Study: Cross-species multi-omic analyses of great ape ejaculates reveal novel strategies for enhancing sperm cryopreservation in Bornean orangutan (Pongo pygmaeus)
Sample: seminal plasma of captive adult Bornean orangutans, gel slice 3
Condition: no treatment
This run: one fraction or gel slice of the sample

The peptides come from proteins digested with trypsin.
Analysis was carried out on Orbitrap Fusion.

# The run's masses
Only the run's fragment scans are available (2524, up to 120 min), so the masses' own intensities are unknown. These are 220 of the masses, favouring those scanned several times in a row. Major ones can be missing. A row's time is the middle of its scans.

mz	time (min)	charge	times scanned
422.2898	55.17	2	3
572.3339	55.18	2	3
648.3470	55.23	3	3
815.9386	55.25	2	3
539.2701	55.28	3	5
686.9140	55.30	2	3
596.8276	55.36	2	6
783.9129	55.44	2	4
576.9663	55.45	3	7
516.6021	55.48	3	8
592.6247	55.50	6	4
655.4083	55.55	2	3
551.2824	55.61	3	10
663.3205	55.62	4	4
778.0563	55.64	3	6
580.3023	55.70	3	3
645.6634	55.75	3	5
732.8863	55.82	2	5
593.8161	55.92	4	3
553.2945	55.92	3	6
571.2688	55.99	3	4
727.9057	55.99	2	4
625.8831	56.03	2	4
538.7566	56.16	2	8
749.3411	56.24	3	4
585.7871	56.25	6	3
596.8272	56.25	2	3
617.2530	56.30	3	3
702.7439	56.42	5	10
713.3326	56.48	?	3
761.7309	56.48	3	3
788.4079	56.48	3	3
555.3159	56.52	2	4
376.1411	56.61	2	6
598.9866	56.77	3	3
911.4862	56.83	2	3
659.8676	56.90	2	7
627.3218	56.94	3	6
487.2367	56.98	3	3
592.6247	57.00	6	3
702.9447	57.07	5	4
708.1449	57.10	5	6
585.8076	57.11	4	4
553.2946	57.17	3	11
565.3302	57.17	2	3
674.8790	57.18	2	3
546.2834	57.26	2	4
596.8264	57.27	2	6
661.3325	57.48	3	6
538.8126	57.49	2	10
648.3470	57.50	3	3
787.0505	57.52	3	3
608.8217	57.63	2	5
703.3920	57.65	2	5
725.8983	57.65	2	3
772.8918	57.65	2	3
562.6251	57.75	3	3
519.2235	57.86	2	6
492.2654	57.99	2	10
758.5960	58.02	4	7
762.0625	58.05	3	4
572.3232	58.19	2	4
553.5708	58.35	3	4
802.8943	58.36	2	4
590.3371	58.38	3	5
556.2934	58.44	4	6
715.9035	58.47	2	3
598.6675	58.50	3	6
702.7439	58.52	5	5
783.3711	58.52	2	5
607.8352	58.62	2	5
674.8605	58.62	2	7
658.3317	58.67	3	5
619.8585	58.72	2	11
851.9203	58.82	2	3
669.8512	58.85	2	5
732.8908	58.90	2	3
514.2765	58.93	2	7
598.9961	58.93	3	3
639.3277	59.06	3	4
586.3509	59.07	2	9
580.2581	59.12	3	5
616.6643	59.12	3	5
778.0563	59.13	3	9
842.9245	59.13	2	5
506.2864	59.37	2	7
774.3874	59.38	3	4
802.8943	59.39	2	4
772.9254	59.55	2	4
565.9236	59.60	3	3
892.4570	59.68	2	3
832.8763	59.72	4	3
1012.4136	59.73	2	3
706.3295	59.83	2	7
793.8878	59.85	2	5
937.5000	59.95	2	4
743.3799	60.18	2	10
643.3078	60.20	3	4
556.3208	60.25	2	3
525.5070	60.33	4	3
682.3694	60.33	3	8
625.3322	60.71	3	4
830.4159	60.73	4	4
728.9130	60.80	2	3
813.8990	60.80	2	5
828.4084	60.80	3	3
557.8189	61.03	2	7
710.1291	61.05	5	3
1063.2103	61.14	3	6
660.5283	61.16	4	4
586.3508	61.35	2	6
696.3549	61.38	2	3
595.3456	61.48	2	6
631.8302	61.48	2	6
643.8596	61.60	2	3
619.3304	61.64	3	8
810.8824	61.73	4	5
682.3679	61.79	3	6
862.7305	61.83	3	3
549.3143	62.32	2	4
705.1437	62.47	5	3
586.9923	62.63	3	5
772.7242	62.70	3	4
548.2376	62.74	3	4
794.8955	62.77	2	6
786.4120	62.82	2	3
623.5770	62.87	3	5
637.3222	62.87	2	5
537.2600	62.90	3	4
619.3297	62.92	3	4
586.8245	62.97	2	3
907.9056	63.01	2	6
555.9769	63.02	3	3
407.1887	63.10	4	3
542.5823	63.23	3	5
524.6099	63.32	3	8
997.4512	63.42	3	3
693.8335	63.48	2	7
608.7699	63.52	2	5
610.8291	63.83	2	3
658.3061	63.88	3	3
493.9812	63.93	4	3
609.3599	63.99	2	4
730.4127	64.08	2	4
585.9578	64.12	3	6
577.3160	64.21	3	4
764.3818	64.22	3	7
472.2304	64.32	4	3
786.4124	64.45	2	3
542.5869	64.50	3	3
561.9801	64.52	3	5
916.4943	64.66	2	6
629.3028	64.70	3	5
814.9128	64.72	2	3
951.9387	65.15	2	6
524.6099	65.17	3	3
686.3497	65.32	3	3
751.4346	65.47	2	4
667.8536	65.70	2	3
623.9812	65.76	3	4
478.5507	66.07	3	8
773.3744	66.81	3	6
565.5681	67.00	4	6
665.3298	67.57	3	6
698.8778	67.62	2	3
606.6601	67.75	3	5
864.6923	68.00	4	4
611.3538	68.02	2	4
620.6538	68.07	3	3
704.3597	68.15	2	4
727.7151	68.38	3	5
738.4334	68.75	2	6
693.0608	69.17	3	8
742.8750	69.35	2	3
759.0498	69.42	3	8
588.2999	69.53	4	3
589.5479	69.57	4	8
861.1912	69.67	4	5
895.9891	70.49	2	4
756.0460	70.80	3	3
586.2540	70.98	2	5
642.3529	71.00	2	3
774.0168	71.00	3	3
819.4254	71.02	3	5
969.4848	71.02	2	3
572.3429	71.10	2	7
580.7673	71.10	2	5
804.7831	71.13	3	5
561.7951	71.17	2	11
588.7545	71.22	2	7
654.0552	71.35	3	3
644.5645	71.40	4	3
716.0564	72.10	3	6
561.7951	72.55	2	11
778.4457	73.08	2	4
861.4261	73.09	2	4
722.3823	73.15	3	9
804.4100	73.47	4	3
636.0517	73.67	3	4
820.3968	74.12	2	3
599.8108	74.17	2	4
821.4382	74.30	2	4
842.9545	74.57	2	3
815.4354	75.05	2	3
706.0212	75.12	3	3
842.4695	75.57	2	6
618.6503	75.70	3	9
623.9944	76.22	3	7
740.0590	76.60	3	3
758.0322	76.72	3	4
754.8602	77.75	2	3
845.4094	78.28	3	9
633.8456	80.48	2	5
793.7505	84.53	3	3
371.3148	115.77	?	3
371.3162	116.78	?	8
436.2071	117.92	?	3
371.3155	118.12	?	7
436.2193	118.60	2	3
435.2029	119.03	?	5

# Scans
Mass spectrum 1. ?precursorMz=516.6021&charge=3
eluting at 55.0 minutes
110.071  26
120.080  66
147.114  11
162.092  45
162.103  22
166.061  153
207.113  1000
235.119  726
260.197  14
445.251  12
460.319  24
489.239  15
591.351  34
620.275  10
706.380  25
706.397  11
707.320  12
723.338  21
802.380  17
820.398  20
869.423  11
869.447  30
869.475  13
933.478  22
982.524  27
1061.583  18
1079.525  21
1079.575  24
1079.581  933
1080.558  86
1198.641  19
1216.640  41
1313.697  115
Ions assigned: 110.071 = H immonium | 120.080 = F immonium | 147.114 = y1 | 207.113 = a2 | 235.119 = int PH | 260.197 = y2 | 445.251 = int MSLL | 460.319 = y4 | 489.239 = int PLYD | 591.351 = y5 | 620.275 = int PLYDM | 706.380 = y6 | 869.447 = y7 | 982.524 = y8 | 1061.583 = y9-H2O | 1079.581 = y9 | 1198.641 = y10-H2O | 1216.640 = y10 | 1313.697 = y11
Candidate: SFPHPLYDMSLLK (99%)
From: Kallikrein-related peptidase 3 (KLK3, M1KC43, Pongo pygmaeus)

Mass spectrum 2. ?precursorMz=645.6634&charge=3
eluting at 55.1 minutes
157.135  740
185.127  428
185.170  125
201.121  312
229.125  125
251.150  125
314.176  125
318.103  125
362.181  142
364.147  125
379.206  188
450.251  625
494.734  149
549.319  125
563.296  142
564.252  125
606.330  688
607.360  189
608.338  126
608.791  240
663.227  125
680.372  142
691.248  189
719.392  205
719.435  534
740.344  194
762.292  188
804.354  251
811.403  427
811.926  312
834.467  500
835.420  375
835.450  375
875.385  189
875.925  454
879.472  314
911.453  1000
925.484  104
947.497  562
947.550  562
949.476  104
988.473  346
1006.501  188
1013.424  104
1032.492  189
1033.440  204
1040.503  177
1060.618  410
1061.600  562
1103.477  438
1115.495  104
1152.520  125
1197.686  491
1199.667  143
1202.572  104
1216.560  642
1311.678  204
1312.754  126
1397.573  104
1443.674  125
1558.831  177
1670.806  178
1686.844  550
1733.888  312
Ions assigned: 157.135 = a2 | 185.127 = b2 | 251.150 = int HL | 314.176 = b3 | 362.181 = y3-NH3 | 379.206 = y3 | 450.251 = y4 | 494.734 = b8++ | 549.319 = y5 | 606.330 = y6 | 608.791 = b10++ | 811.403 = y14++ | 875.385 = b7 | 875.925 = y15++ | 911.453 = y16++ | 988.473 = b8 | 1060.618 = y10 | 1197.686 = y11 | 1216.560 = b10
Candidate: IAEYM[+15.9949]NHLIDIGVAGFR (98%)
From: Alpha-amylase (AMY2A, H2PZI5, Pan troglodytes)

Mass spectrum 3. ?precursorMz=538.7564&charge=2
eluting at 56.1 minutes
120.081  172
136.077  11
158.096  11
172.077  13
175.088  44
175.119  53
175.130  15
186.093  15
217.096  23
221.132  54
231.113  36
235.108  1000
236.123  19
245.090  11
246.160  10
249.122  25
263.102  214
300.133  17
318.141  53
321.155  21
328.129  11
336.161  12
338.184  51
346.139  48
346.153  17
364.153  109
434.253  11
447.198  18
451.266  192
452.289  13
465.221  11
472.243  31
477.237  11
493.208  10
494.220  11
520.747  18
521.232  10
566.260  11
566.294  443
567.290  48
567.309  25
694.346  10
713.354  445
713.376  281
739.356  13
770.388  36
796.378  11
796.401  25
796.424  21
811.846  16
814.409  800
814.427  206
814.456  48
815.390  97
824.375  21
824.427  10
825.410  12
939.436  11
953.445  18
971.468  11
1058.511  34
Ions assigned: 120.081 = F immonium | 136.077 = Y immonium | 175.119 = y1 | 231.113 = int FT-H2O | 235.108 = a2 | 245.090 = b2-H2O | 249.122 = int FT | 263.102 = b2 | 321.155 = y2-NH3 | 338.184 = y2 | 346.139 = b3-H2O | 364.153 = b3 | 451.266 = y3 | 477.237 = int TFDL | 493.208 = b4-H2O | 566.294 = y4 | 713.354 = y5 | 796.401 = y6-H2O | 814.409 = y6
Candidate: DFTFDLYR (99%)
From: SERPINA5 isoform 1 (SERPINA5, A0A6D2Y2U2, Pan troglodytes)

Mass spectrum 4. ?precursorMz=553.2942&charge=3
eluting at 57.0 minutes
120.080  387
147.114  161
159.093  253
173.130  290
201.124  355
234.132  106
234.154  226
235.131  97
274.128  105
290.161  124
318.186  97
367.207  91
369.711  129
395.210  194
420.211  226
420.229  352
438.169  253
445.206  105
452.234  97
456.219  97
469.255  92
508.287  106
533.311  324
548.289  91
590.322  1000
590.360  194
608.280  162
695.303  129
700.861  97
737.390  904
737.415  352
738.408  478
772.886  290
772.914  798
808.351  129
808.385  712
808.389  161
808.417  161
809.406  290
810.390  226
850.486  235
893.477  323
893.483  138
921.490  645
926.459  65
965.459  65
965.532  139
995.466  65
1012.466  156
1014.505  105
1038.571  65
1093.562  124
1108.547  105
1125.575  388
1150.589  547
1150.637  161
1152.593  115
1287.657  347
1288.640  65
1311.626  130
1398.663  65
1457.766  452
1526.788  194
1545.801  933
Ions assigned: 120.080 = F immonium | 147.114 = y1 | 159.093 = W immonium | 173.130 = a2 | 201.124 = b2 | 420.229 = y3 | 452.234 = b9-H2O++ | 508.287 = b5 | 533.311 = y4 | 590.322 = y5 | 700.861 = y12++ | 737.390 = y6 | 772.886 = y14++ | 808.389 = b8 | 850.486 = y7 | 893.483 = a9 | 921.490 = b9 | 1093.562 = y9 | 1108.547 = b11-NH3 | 1125.575 = b11 | 1150.589 = y10 | 1287.657 = y11 | 1457.766 = y13 | 1526.788 = y14-H2O
Candidate: LSGLHGQDLFGIWSK (99%)
From: acid phosphatase (CK820_G0029993, A0A2J8QIQ7, Pan troglodytes)

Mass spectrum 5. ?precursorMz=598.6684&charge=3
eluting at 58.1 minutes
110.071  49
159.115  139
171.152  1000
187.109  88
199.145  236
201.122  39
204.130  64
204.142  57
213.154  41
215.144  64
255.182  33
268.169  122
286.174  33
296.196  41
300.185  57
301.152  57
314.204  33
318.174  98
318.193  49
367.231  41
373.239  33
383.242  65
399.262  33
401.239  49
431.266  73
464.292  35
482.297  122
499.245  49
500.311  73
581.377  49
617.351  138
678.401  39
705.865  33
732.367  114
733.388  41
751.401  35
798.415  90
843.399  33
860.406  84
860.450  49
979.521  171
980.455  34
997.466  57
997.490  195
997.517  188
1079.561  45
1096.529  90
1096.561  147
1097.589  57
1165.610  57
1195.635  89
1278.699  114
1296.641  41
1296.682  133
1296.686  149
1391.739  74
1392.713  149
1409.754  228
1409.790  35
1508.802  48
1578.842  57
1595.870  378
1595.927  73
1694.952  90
Ions assigned: 110.071 = H immonium | 171.152 = a2 | 187.109 = y2-NH3 | 199.145 = b2 | 201.122 = int TV | 268.169 = b3-H2O | 286.174 = b3 | 301.152 = y3-NH3 | 318.174 = y3 | 367.231 = b4-H2O | 399.262 = int VSVL | 401.239 = int SVLT | 431.266 = y4 | 499.245 = y8++ | 581.377 = b6-H2O | 617.351 = y5 | 732.367 = y6 | 798.415 = y14++ | 843.399 = y7-NH3 | 980.455 = y8-NH3 | 997.490 = y8 | 1096.561 = y9 | 1195.635 = y10 | 1296.682 = y11 | 1391.739 = y12-H2O | 1392.713 = y12-NH3 | 1409.754 = y12 | 1508.802 = y13 | 1578.842 = y14-NH3 | 1595.870 = y14 | 1694.952 = y15
Candidate: VVSVLTVVHQDWLNGK (99%)
From: a variant or close relative of IGHG1 isoform 1 (CK820_G0052060, A0A2J8IYE7, Pan troglodytes)

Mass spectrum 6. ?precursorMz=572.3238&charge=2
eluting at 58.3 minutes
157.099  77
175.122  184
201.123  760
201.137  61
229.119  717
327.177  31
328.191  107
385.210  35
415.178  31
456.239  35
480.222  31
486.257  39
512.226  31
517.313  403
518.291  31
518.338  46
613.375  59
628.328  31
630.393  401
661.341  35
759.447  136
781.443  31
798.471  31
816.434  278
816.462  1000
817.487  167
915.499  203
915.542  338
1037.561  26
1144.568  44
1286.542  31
Ions assigned: 157.099 = int VG | 175.122 = y1 | 201.123 = a2 | 229.119 = b2 | 328.191 = b3 | 385.210 = b4 | 517.313 = y5 | 613.375 = y6-NH3 | 630.393 = y6 | 759.447 = y7 | 816.462 = y8 | 915.542 = y9
Candidate: DLVGELGTALR (99%)
From: Tissue alpha-L-fucosidase (FUCA1, A0A2I3TCN0, Pan troglodytes)

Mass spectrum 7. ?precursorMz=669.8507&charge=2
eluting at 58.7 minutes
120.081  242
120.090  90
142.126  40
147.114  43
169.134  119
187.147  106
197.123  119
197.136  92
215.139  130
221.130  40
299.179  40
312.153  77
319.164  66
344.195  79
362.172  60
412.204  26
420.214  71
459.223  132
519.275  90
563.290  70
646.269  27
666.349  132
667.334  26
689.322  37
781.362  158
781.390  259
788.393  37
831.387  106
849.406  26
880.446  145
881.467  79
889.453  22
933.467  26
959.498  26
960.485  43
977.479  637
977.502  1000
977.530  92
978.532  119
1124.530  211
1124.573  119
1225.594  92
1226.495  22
Ions assigned: 120.081 = F immonium | 147.114 = y1 | 187.147 = a2 | 215.139 = b2 | 319.164 = y3 | 344.195 = b3-H2O | 362.172 = int VDF | 420.214 = y4 | 459.223 = int FPVD | 519.275 = y5 | 666.349 = y6 | 781.362 = y7 | 880.446 = y8 | 959.498 = y9-H2O | 960.485 = y9-NH3 | 977.502 = y9 | 1124.573 = y10 | 1225.594 = y11
Candidate: ITFPVDFVTGDK (99%)
From: Phosphoglycerate kinase (CK820_G0007374, A0A2J8P0U4, Pan troglodytes)

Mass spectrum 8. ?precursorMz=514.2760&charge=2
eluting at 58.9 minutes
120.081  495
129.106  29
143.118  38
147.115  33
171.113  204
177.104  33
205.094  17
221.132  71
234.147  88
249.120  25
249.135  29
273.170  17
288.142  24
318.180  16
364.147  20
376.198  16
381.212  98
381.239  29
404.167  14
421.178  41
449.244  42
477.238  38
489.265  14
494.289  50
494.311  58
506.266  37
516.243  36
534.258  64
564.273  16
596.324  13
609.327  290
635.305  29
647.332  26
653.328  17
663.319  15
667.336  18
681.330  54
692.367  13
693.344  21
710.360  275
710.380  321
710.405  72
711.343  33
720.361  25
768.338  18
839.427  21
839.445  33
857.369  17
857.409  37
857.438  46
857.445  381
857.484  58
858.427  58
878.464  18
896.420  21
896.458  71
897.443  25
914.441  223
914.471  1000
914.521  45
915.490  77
Ions assigned: 120.081 = F immonium | 143.118 = a2 | 147.115 = y1 | 171.113 = b2 | 234.147 = y2 | 318.180 = b3 | 381.212 = y3 | 477.238 = int FTDL | 494.289 = y4 | 516.243 = b5-H2O | 534.258 = b5 | 609.327 = y5 | 647.332 = b6 | 692.367 = y6-H2O | 693.344 = y6-NH3 | 710.380 = y6 | 839.427 = y7-H2O | 857.438 = y7 | 896.458 = y8-H2O | 897.443 = y8-NH3 | 914.471 = y8
Candidate: LGFTDLFSK (99%)
From: SERPINA4 isoform 1 (SERPINA4, A0A6D2WFN3, Pan troglodytes)

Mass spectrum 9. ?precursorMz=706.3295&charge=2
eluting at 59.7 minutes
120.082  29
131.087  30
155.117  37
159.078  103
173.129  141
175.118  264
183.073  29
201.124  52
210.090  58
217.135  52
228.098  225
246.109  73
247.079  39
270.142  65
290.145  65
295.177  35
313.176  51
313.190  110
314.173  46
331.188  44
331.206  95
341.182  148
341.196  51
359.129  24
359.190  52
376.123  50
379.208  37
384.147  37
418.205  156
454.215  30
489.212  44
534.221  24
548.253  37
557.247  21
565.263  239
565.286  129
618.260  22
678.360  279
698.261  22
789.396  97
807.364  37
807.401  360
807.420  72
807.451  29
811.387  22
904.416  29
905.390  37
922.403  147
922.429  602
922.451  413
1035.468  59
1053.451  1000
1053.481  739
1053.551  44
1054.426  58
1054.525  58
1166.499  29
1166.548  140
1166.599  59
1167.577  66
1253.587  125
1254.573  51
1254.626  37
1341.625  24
Ions assigned: 120.082 = F immonium | 159.078 = b2 | 173.129 = int SI-CO | 175.118 = y1 | 201.124 = int SI | 228.098 = b3-H2O | 246.109 = b3 | 290.145 = y2 | 341.182 = b4-H2O | 359.190 = b4 | 418.205 = y3 | 548.253 = y4-NH3 | 565.263 = y4 | 678.360 = y5 | 789.396 = y6-H2O | 807.401 = y6 | 904.416 = y7-H2O | 905.390 = y7-NH3 | 922.429 = y7 | 1035.468 = y8-H2O | 1053.481 = y8 | 1166.548 = y9 | 1253.587 = y10
Candidate: ASSIMDELFQDR (99%)
From: Clusterin (CLU, A0A6D2WXD2, Pan troglodytes)

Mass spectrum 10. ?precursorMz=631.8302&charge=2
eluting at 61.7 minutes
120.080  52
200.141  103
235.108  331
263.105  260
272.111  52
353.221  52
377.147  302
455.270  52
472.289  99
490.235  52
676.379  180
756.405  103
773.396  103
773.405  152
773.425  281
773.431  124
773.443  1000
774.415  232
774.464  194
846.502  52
Ions assigned: 120.080 = F immonium | 235.108 = a2 | 263.105 = b2 | 377.147 = b3 | 455.270 = y4-NH3 | 472.289 = y4 | 490.235 = b4 | 676.379 = y6 | 756.405 = y7-NH3 | 773.431 = y7
Candidate: DFNIPGFPTVR (99%)
From: Sulfhydryl oxidase (QSOX1, H2Q0P8, Pan troglodytes)

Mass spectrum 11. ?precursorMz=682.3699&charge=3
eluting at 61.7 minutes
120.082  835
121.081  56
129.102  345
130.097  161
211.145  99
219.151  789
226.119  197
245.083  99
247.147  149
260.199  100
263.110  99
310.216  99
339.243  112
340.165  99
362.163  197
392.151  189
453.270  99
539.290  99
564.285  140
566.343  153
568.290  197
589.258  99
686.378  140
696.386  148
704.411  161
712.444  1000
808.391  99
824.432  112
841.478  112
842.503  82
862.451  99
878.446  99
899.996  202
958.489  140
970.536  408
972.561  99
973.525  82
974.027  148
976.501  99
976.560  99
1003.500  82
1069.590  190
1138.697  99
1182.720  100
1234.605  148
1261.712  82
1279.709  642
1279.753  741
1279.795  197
Ions assigned: 120.082 = F immonium | 129.102 = y1-H2O | 211.145 = int PL | 219.151 = a2 | 226.119 = int PQ | 247.147 = b2 | 260.199 = y2 | 310.216 = int PLV | 339.243 = int KPL | 340.165 = int PQN | 392.151 = int FDE | 704.411 = y12++ | 712.444 = y6 | 841.478 = y7 | 899.996 = y15++ | 958.489 = b8-H2O | 970.536 = y8 | 973.525 = y16++ | 974.027 = y16++ M+1 | 976.501 = b8 | 1069.590 = y9 | 1261.712 = y11-H2O | 1279.709 = y11
Candidate: VFDEFKPLVEEPQNLIK (99%)
From: Albumin (ALB, P02768, Homo sapiens), a common contaminant

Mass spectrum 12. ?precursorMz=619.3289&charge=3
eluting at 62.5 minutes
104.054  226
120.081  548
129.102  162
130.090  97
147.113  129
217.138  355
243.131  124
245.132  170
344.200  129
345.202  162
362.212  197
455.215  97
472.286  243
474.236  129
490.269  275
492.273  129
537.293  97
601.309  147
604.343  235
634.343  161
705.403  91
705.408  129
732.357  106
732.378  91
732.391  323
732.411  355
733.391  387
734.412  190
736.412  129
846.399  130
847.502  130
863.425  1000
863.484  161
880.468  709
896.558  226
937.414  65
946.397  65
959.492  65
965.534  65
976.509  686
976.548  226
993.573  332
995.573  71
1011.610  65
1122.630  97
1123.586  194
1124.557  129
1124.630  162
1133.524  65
Ions assigned: 104.054 = M immonium | 120.081 = F immonium | 129.102 = y1-H2O | 147.113 = y1 | 217.138 = int LM-CO | 245.132 = int LM | 344.200 = int PFV | 362.212 = a3 | 490.269 = y4 | 634.343 = b5 | 705.408 = a6 | 732.391 = y6 | 733.391 = b6 | 846.399 = y7-NH3 | 863.425 = y7 | 880.468 = b7 | 959.492 = y8-NH3 | 976.509 = y8 | 976.548 = b8-NH3 | 993.573 = b8 | 1123.586 = y9
Candidate: FNKPFVFLMIEQNTK (99%)
From: SERPINA1 isoform 1 (SERPINA1, A0A6D2WWZ7, Pan troglodytes)

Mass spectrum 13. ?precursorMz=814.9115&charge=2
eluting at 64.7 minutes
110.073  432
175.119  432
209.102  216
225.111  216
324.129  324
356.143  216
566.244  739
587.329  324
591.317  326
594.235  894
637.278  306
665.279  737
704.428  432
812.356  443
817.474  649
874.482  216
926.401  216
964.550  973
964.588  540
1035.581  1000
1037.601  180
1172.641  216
Ions assigned: 110.073 = H immonium | 175.119 = y1 | 209.102 = int HA | 324.129 = int DHA | 566.244 = a5 | 591.317 = y5 | 594.235 = b5 | 637.278 = a6 | 665.279 = b6 | 812.356 = b7 | 817.474 = y7 | 964.550 = y8 | 1035.581 = y9 | 1172.641 = y10
Candidate: [-17.0265]-QVMDHAFLLLSSER (90%)
From: Protein-glutamine gamma-glutamyltransferase 4 (TGM4, Q3I1X4, Pongo pygmaeus)

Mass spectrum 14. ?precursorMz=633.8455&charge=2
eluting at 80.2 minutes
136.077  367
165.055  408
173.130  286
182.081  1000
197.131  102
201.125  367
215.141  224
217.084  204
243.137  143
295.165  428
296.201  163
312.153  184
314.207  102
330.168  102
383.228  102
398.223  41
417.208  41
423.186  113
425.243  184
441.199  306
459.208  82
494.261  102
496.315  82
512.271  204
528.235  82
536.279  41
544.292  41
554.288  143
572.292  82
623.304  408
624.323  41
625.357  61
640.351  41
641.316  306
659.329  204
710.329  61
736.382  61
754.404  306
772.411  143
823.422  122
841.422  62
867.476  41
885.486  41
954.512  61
Ions assigned: 136.077 = Y immonium | 173.130 = int LS-CO | 182.081 = y1 | 201.125 = int LS | 215.141 = a2 | 217.084 = int SE | 243.137 = b2 | 295.165 = y2 | 312.153 = b3-H2O | 314.207 = int LSL | 330.168 = b3 | 441.199 = b4-H2O | 459.208 = b4 | 554.288 = b5-H2O | 572.292 = b5 | 641.316 = b6-H2O | 659.329 = b6 | 754.404 = b7-H2O | 772.411 = b7 | 867.476 = b8-H2O | 885.486 = b8 | 954.512 = b9-H2O
Candidate: ELSELSLLSLY (99%)
From: acid phosphatase (ACPP, Q3I1Z6, Pongo pygmaeus)

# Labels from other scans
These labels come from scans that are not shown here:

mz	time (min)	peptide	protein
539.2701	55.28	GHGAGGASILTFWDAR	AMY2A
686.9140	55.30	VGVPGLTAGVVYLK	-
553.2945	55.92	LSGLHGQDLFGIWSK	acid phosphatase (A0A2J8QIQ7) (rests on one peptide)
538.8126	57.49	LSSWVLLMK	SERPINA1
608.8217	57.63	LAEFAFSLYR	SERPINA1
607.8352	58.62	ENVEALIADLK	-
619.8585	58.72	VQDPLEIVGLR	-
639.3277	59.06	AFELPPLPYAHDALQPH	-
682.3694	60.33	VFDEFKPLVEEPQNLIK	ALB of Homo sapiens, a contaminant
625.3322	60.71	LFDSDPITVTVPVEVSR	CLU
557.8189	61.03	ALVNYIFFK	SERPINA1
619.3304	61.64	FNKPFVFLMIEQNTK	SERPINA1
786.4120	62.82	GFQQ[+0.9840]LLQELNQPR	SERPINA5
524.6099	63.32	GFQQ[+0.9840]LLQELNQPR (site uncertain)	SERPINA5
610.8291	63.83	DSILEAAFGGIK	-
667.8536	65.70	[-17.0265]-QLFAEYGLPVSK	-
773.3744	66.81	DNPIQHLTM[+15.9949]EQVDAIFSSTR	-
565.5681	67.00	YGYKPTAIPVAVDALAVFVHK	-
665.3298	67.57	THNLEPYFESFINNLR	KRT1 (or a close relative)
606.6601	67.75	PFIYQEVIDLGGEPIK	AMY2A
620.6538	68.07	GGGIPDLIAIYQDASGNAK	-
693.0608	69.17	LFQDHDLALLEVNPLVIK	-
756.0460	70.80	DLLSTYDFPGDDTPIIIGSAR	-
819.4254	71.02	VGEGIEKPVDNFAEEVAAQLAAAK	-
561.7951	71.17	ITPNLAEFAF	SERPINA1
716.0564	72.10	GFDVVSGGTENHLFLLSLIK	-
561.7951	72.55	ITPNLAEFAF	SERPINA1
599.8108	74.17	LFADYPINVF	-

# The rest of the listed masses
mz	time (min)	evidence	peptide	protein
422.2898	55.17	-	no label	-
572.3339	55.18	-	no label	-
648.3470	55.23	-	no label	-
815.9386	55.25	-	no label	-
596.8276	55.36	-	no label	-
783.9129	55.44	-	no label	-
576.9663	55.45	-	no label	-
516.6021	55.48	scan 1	SFPHPLYDMSLLK	KLK3
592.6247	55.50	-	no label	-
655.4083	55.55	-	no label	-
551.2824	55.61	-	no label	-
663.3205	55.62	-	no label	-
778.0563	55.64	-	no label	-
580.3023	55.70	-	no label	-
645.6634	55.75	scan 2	IAEYM[+15.9949]NHLIDIGVAGFR	AMY2A
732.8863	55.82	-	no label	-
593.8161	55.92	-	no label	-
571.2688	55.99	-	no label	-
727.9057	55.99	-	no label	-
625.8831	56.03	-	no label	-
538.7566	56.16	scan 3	DFTFDLYR	SERPINA5
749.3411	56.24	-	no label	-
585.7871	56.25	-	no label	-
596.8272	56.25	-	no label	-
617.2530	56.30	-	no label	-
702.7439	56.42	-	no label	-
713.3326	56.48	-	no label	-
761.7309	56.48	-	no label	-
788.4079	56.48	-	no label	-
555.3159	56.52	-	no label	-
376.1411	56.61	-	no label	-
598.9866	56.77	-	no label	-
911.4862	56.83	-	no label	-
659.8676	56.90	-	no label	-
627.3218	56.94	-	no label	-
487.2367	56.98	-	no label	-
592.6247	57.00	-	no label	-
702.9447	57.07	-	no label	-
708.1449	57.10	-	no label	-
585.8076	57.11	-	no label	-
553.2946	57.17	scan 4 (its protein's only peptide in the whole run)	LSGLHGQDLFGIWSK	acid phosphatase (A0A2J8QIQ7) (rests on one peptide)
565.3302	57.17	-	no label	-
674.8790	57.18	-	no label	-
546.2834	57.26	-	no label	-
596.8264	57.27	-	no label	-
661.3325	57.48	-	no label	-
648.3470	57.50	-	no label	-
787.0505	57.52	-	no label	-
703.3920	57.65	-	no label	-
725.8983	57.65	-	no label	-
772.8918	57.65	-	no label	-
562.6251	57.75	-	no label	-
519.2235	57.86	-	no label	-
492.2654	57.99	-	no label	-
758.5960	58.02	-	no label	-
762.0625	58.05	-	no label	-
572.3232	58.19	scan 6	DLVGELGTALR	FUCA1
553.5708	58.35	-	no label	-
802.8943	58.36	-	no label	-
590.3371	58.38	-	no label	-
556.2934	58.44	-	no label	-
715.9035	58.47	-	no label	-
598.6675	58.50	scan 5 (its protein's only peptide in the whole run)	VVSVLTVVHQDWLNGK	a variant or close relative of IGHG1 isoform 1 (A0A2J8IYE7) (rests on one peptide)
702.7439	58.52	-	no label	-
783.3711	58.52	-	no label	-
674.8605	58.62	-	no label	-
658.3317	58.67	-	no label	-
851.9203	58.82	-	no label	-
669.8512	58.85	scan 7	ITFPVDFVTGDK	Phosphoglycerate kinase (A0A2J8P0U4)
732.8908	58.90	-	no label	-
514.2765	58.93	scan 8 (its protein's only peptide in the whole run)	LGFTDLFSK	SERPINA4 (rests on one peptide)
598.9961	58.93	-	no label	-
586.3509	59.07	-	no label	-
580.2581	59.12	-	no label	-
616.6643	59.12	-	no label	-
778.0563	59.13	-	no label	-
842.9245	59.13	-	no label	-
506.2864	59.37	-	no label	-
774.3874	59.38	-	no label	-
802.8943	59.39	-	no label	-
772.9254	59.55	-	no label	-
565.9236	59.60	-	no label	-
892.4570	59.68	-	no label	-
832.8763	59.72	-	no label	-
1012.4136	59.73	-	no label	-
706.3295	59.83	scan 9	ASSIMDELFQDR	CLU
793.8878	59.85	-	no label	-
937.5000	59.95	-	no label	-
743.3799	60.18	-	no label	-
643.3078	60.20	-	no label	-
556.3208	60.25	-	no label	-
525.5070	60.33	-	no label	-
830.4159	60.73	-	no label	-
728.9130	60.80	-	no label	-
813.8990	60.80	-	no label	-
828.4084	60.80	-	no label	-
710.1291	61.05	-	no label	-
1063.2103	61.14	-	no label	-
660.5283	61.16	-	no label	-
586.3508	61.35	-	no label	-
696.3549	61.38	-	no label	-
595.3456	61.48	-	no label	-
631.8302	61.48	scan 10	DFNIPGFPTVR	QSOX1
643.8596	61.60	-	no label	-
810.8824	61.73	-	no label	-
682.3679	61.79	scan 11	VFDEFKPLVEEPQNLIK	ALB of Homo sapiens, a contaminant
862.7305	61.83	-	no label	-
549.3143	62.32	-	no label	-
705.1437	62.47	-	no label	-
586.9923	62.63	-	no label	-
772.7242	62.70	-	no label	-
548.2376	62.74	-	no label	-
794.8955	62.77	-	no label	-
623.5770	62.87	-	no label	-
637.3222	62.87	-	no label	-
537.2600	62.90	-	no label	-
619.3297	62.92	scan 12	FNKPFVFLMIEQNTK	SERPINA1
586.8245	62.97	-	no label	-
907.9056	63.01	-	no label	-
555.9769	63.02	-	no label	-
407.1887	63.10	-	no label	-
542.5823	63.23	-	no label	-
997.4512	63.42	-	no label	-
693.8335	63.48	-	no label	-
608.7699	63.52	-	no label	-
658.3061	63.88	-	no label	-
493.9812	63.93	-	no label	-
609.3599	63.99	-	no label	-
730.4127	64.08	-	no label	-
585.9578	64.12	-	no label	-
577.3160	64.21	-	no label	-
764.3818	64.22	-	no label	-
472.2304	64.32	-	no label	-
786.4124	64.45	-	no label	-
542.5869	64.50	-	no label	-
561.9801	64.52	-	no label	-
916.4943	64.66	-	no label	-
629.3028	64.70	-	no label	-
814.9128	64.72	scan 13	[-17.0265]-QVMDHAFLLLSSER	TGM4
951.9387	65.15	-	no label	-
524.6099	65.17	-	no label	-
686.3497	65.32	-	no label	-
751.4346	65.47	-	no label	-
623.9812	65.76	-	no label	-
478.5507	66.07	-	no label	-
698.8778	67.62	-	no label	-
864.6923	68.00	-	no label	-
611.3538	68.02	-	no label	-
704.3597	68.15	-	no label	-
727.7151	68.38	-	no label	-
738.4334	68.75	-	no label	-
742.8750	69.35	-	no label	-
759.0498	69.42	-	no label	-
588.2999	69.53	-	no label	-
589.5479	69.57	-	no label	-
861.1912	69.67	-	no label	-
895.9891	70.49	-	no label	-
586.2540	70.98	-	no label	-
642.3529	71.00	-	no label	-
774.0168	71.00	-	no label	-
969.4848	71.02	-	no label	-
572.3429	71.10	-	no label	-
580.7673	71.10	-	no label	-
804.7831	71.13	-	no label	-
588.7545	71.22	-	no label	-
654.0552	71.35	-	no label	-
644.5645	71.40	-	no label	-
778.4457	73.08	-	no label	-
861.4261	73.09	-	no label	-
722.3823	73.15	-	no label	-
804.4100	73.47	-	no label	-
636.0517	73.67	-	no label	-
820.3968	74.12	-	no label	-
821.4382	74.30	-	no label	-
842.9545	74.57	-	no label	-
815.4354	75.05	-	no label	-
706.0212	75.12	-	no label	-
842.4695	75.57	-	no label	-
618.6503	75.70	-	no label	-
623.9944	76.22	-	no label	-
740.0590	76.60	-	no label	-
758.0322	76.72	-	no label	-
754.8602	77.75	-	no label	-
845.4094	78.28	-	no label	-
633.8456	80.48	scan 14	ELSELSLLSLY	ACPP
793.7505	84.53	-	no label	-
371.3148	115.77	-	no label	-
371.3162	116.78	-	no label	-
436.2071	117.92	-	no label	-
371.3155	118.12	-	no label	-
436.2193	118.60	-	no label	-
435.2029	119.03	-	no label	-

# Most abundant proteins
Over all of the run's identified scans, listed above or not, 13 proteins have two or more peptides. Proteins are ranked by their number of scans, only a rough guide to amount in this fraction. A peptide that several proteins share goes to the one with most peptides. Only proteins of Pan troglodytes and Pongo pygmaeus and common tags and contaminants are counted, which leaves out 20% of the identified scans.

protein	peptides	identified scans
SERPINA1 isoform 1 (SERPINA1, A0A6D2WWZ7, Pan troglodytes)	6	19
Alpha-amylase (AMY2A, H2PZI5, Pan troglodytes)	5	19
acid phosphatase (ACPP, Q3I1Z6, Pongo pygmaeus)	3	15
Kallikrein-related peptidase 3 (KLK3, M1KC43, Pongo pygmaeus)	2	11
SERPINA5 isoform 1 (SERPINA5, A0A6D2Y2U2, Pan troglodytes)	3	7
Keratin, type II cytoskeletal 1 (KRT1, A5A6M6, Pan troglodytes)	2	4
Albumin (ALB, P02768, Homo sapiens), a common contaminant	2	4
Protein-glutamine gamma-glutamyltransferase 4 (TGM4, Q3I1X4, Pongo pygmaeus)	2	3
Lipoprotein lipase (LPL, A0A6D2WUG4, Pan troglodytes)	2	3
Clusterin (CLU, A0A6D2WXD2, Pan troglodytes)	2	3
Phosphoglycerate kinase (CK820_G0007374, A0A2J8P0U4, Pan troglodytes)	2	3
Sulfhydryl oxidase (QSOX1, H2Q0P8, Pan troglodytes)	2	2
Tissue alpha-L-fucosidase (FUCA1, A0A2I3TCN0, Pan troglodytes)	2	2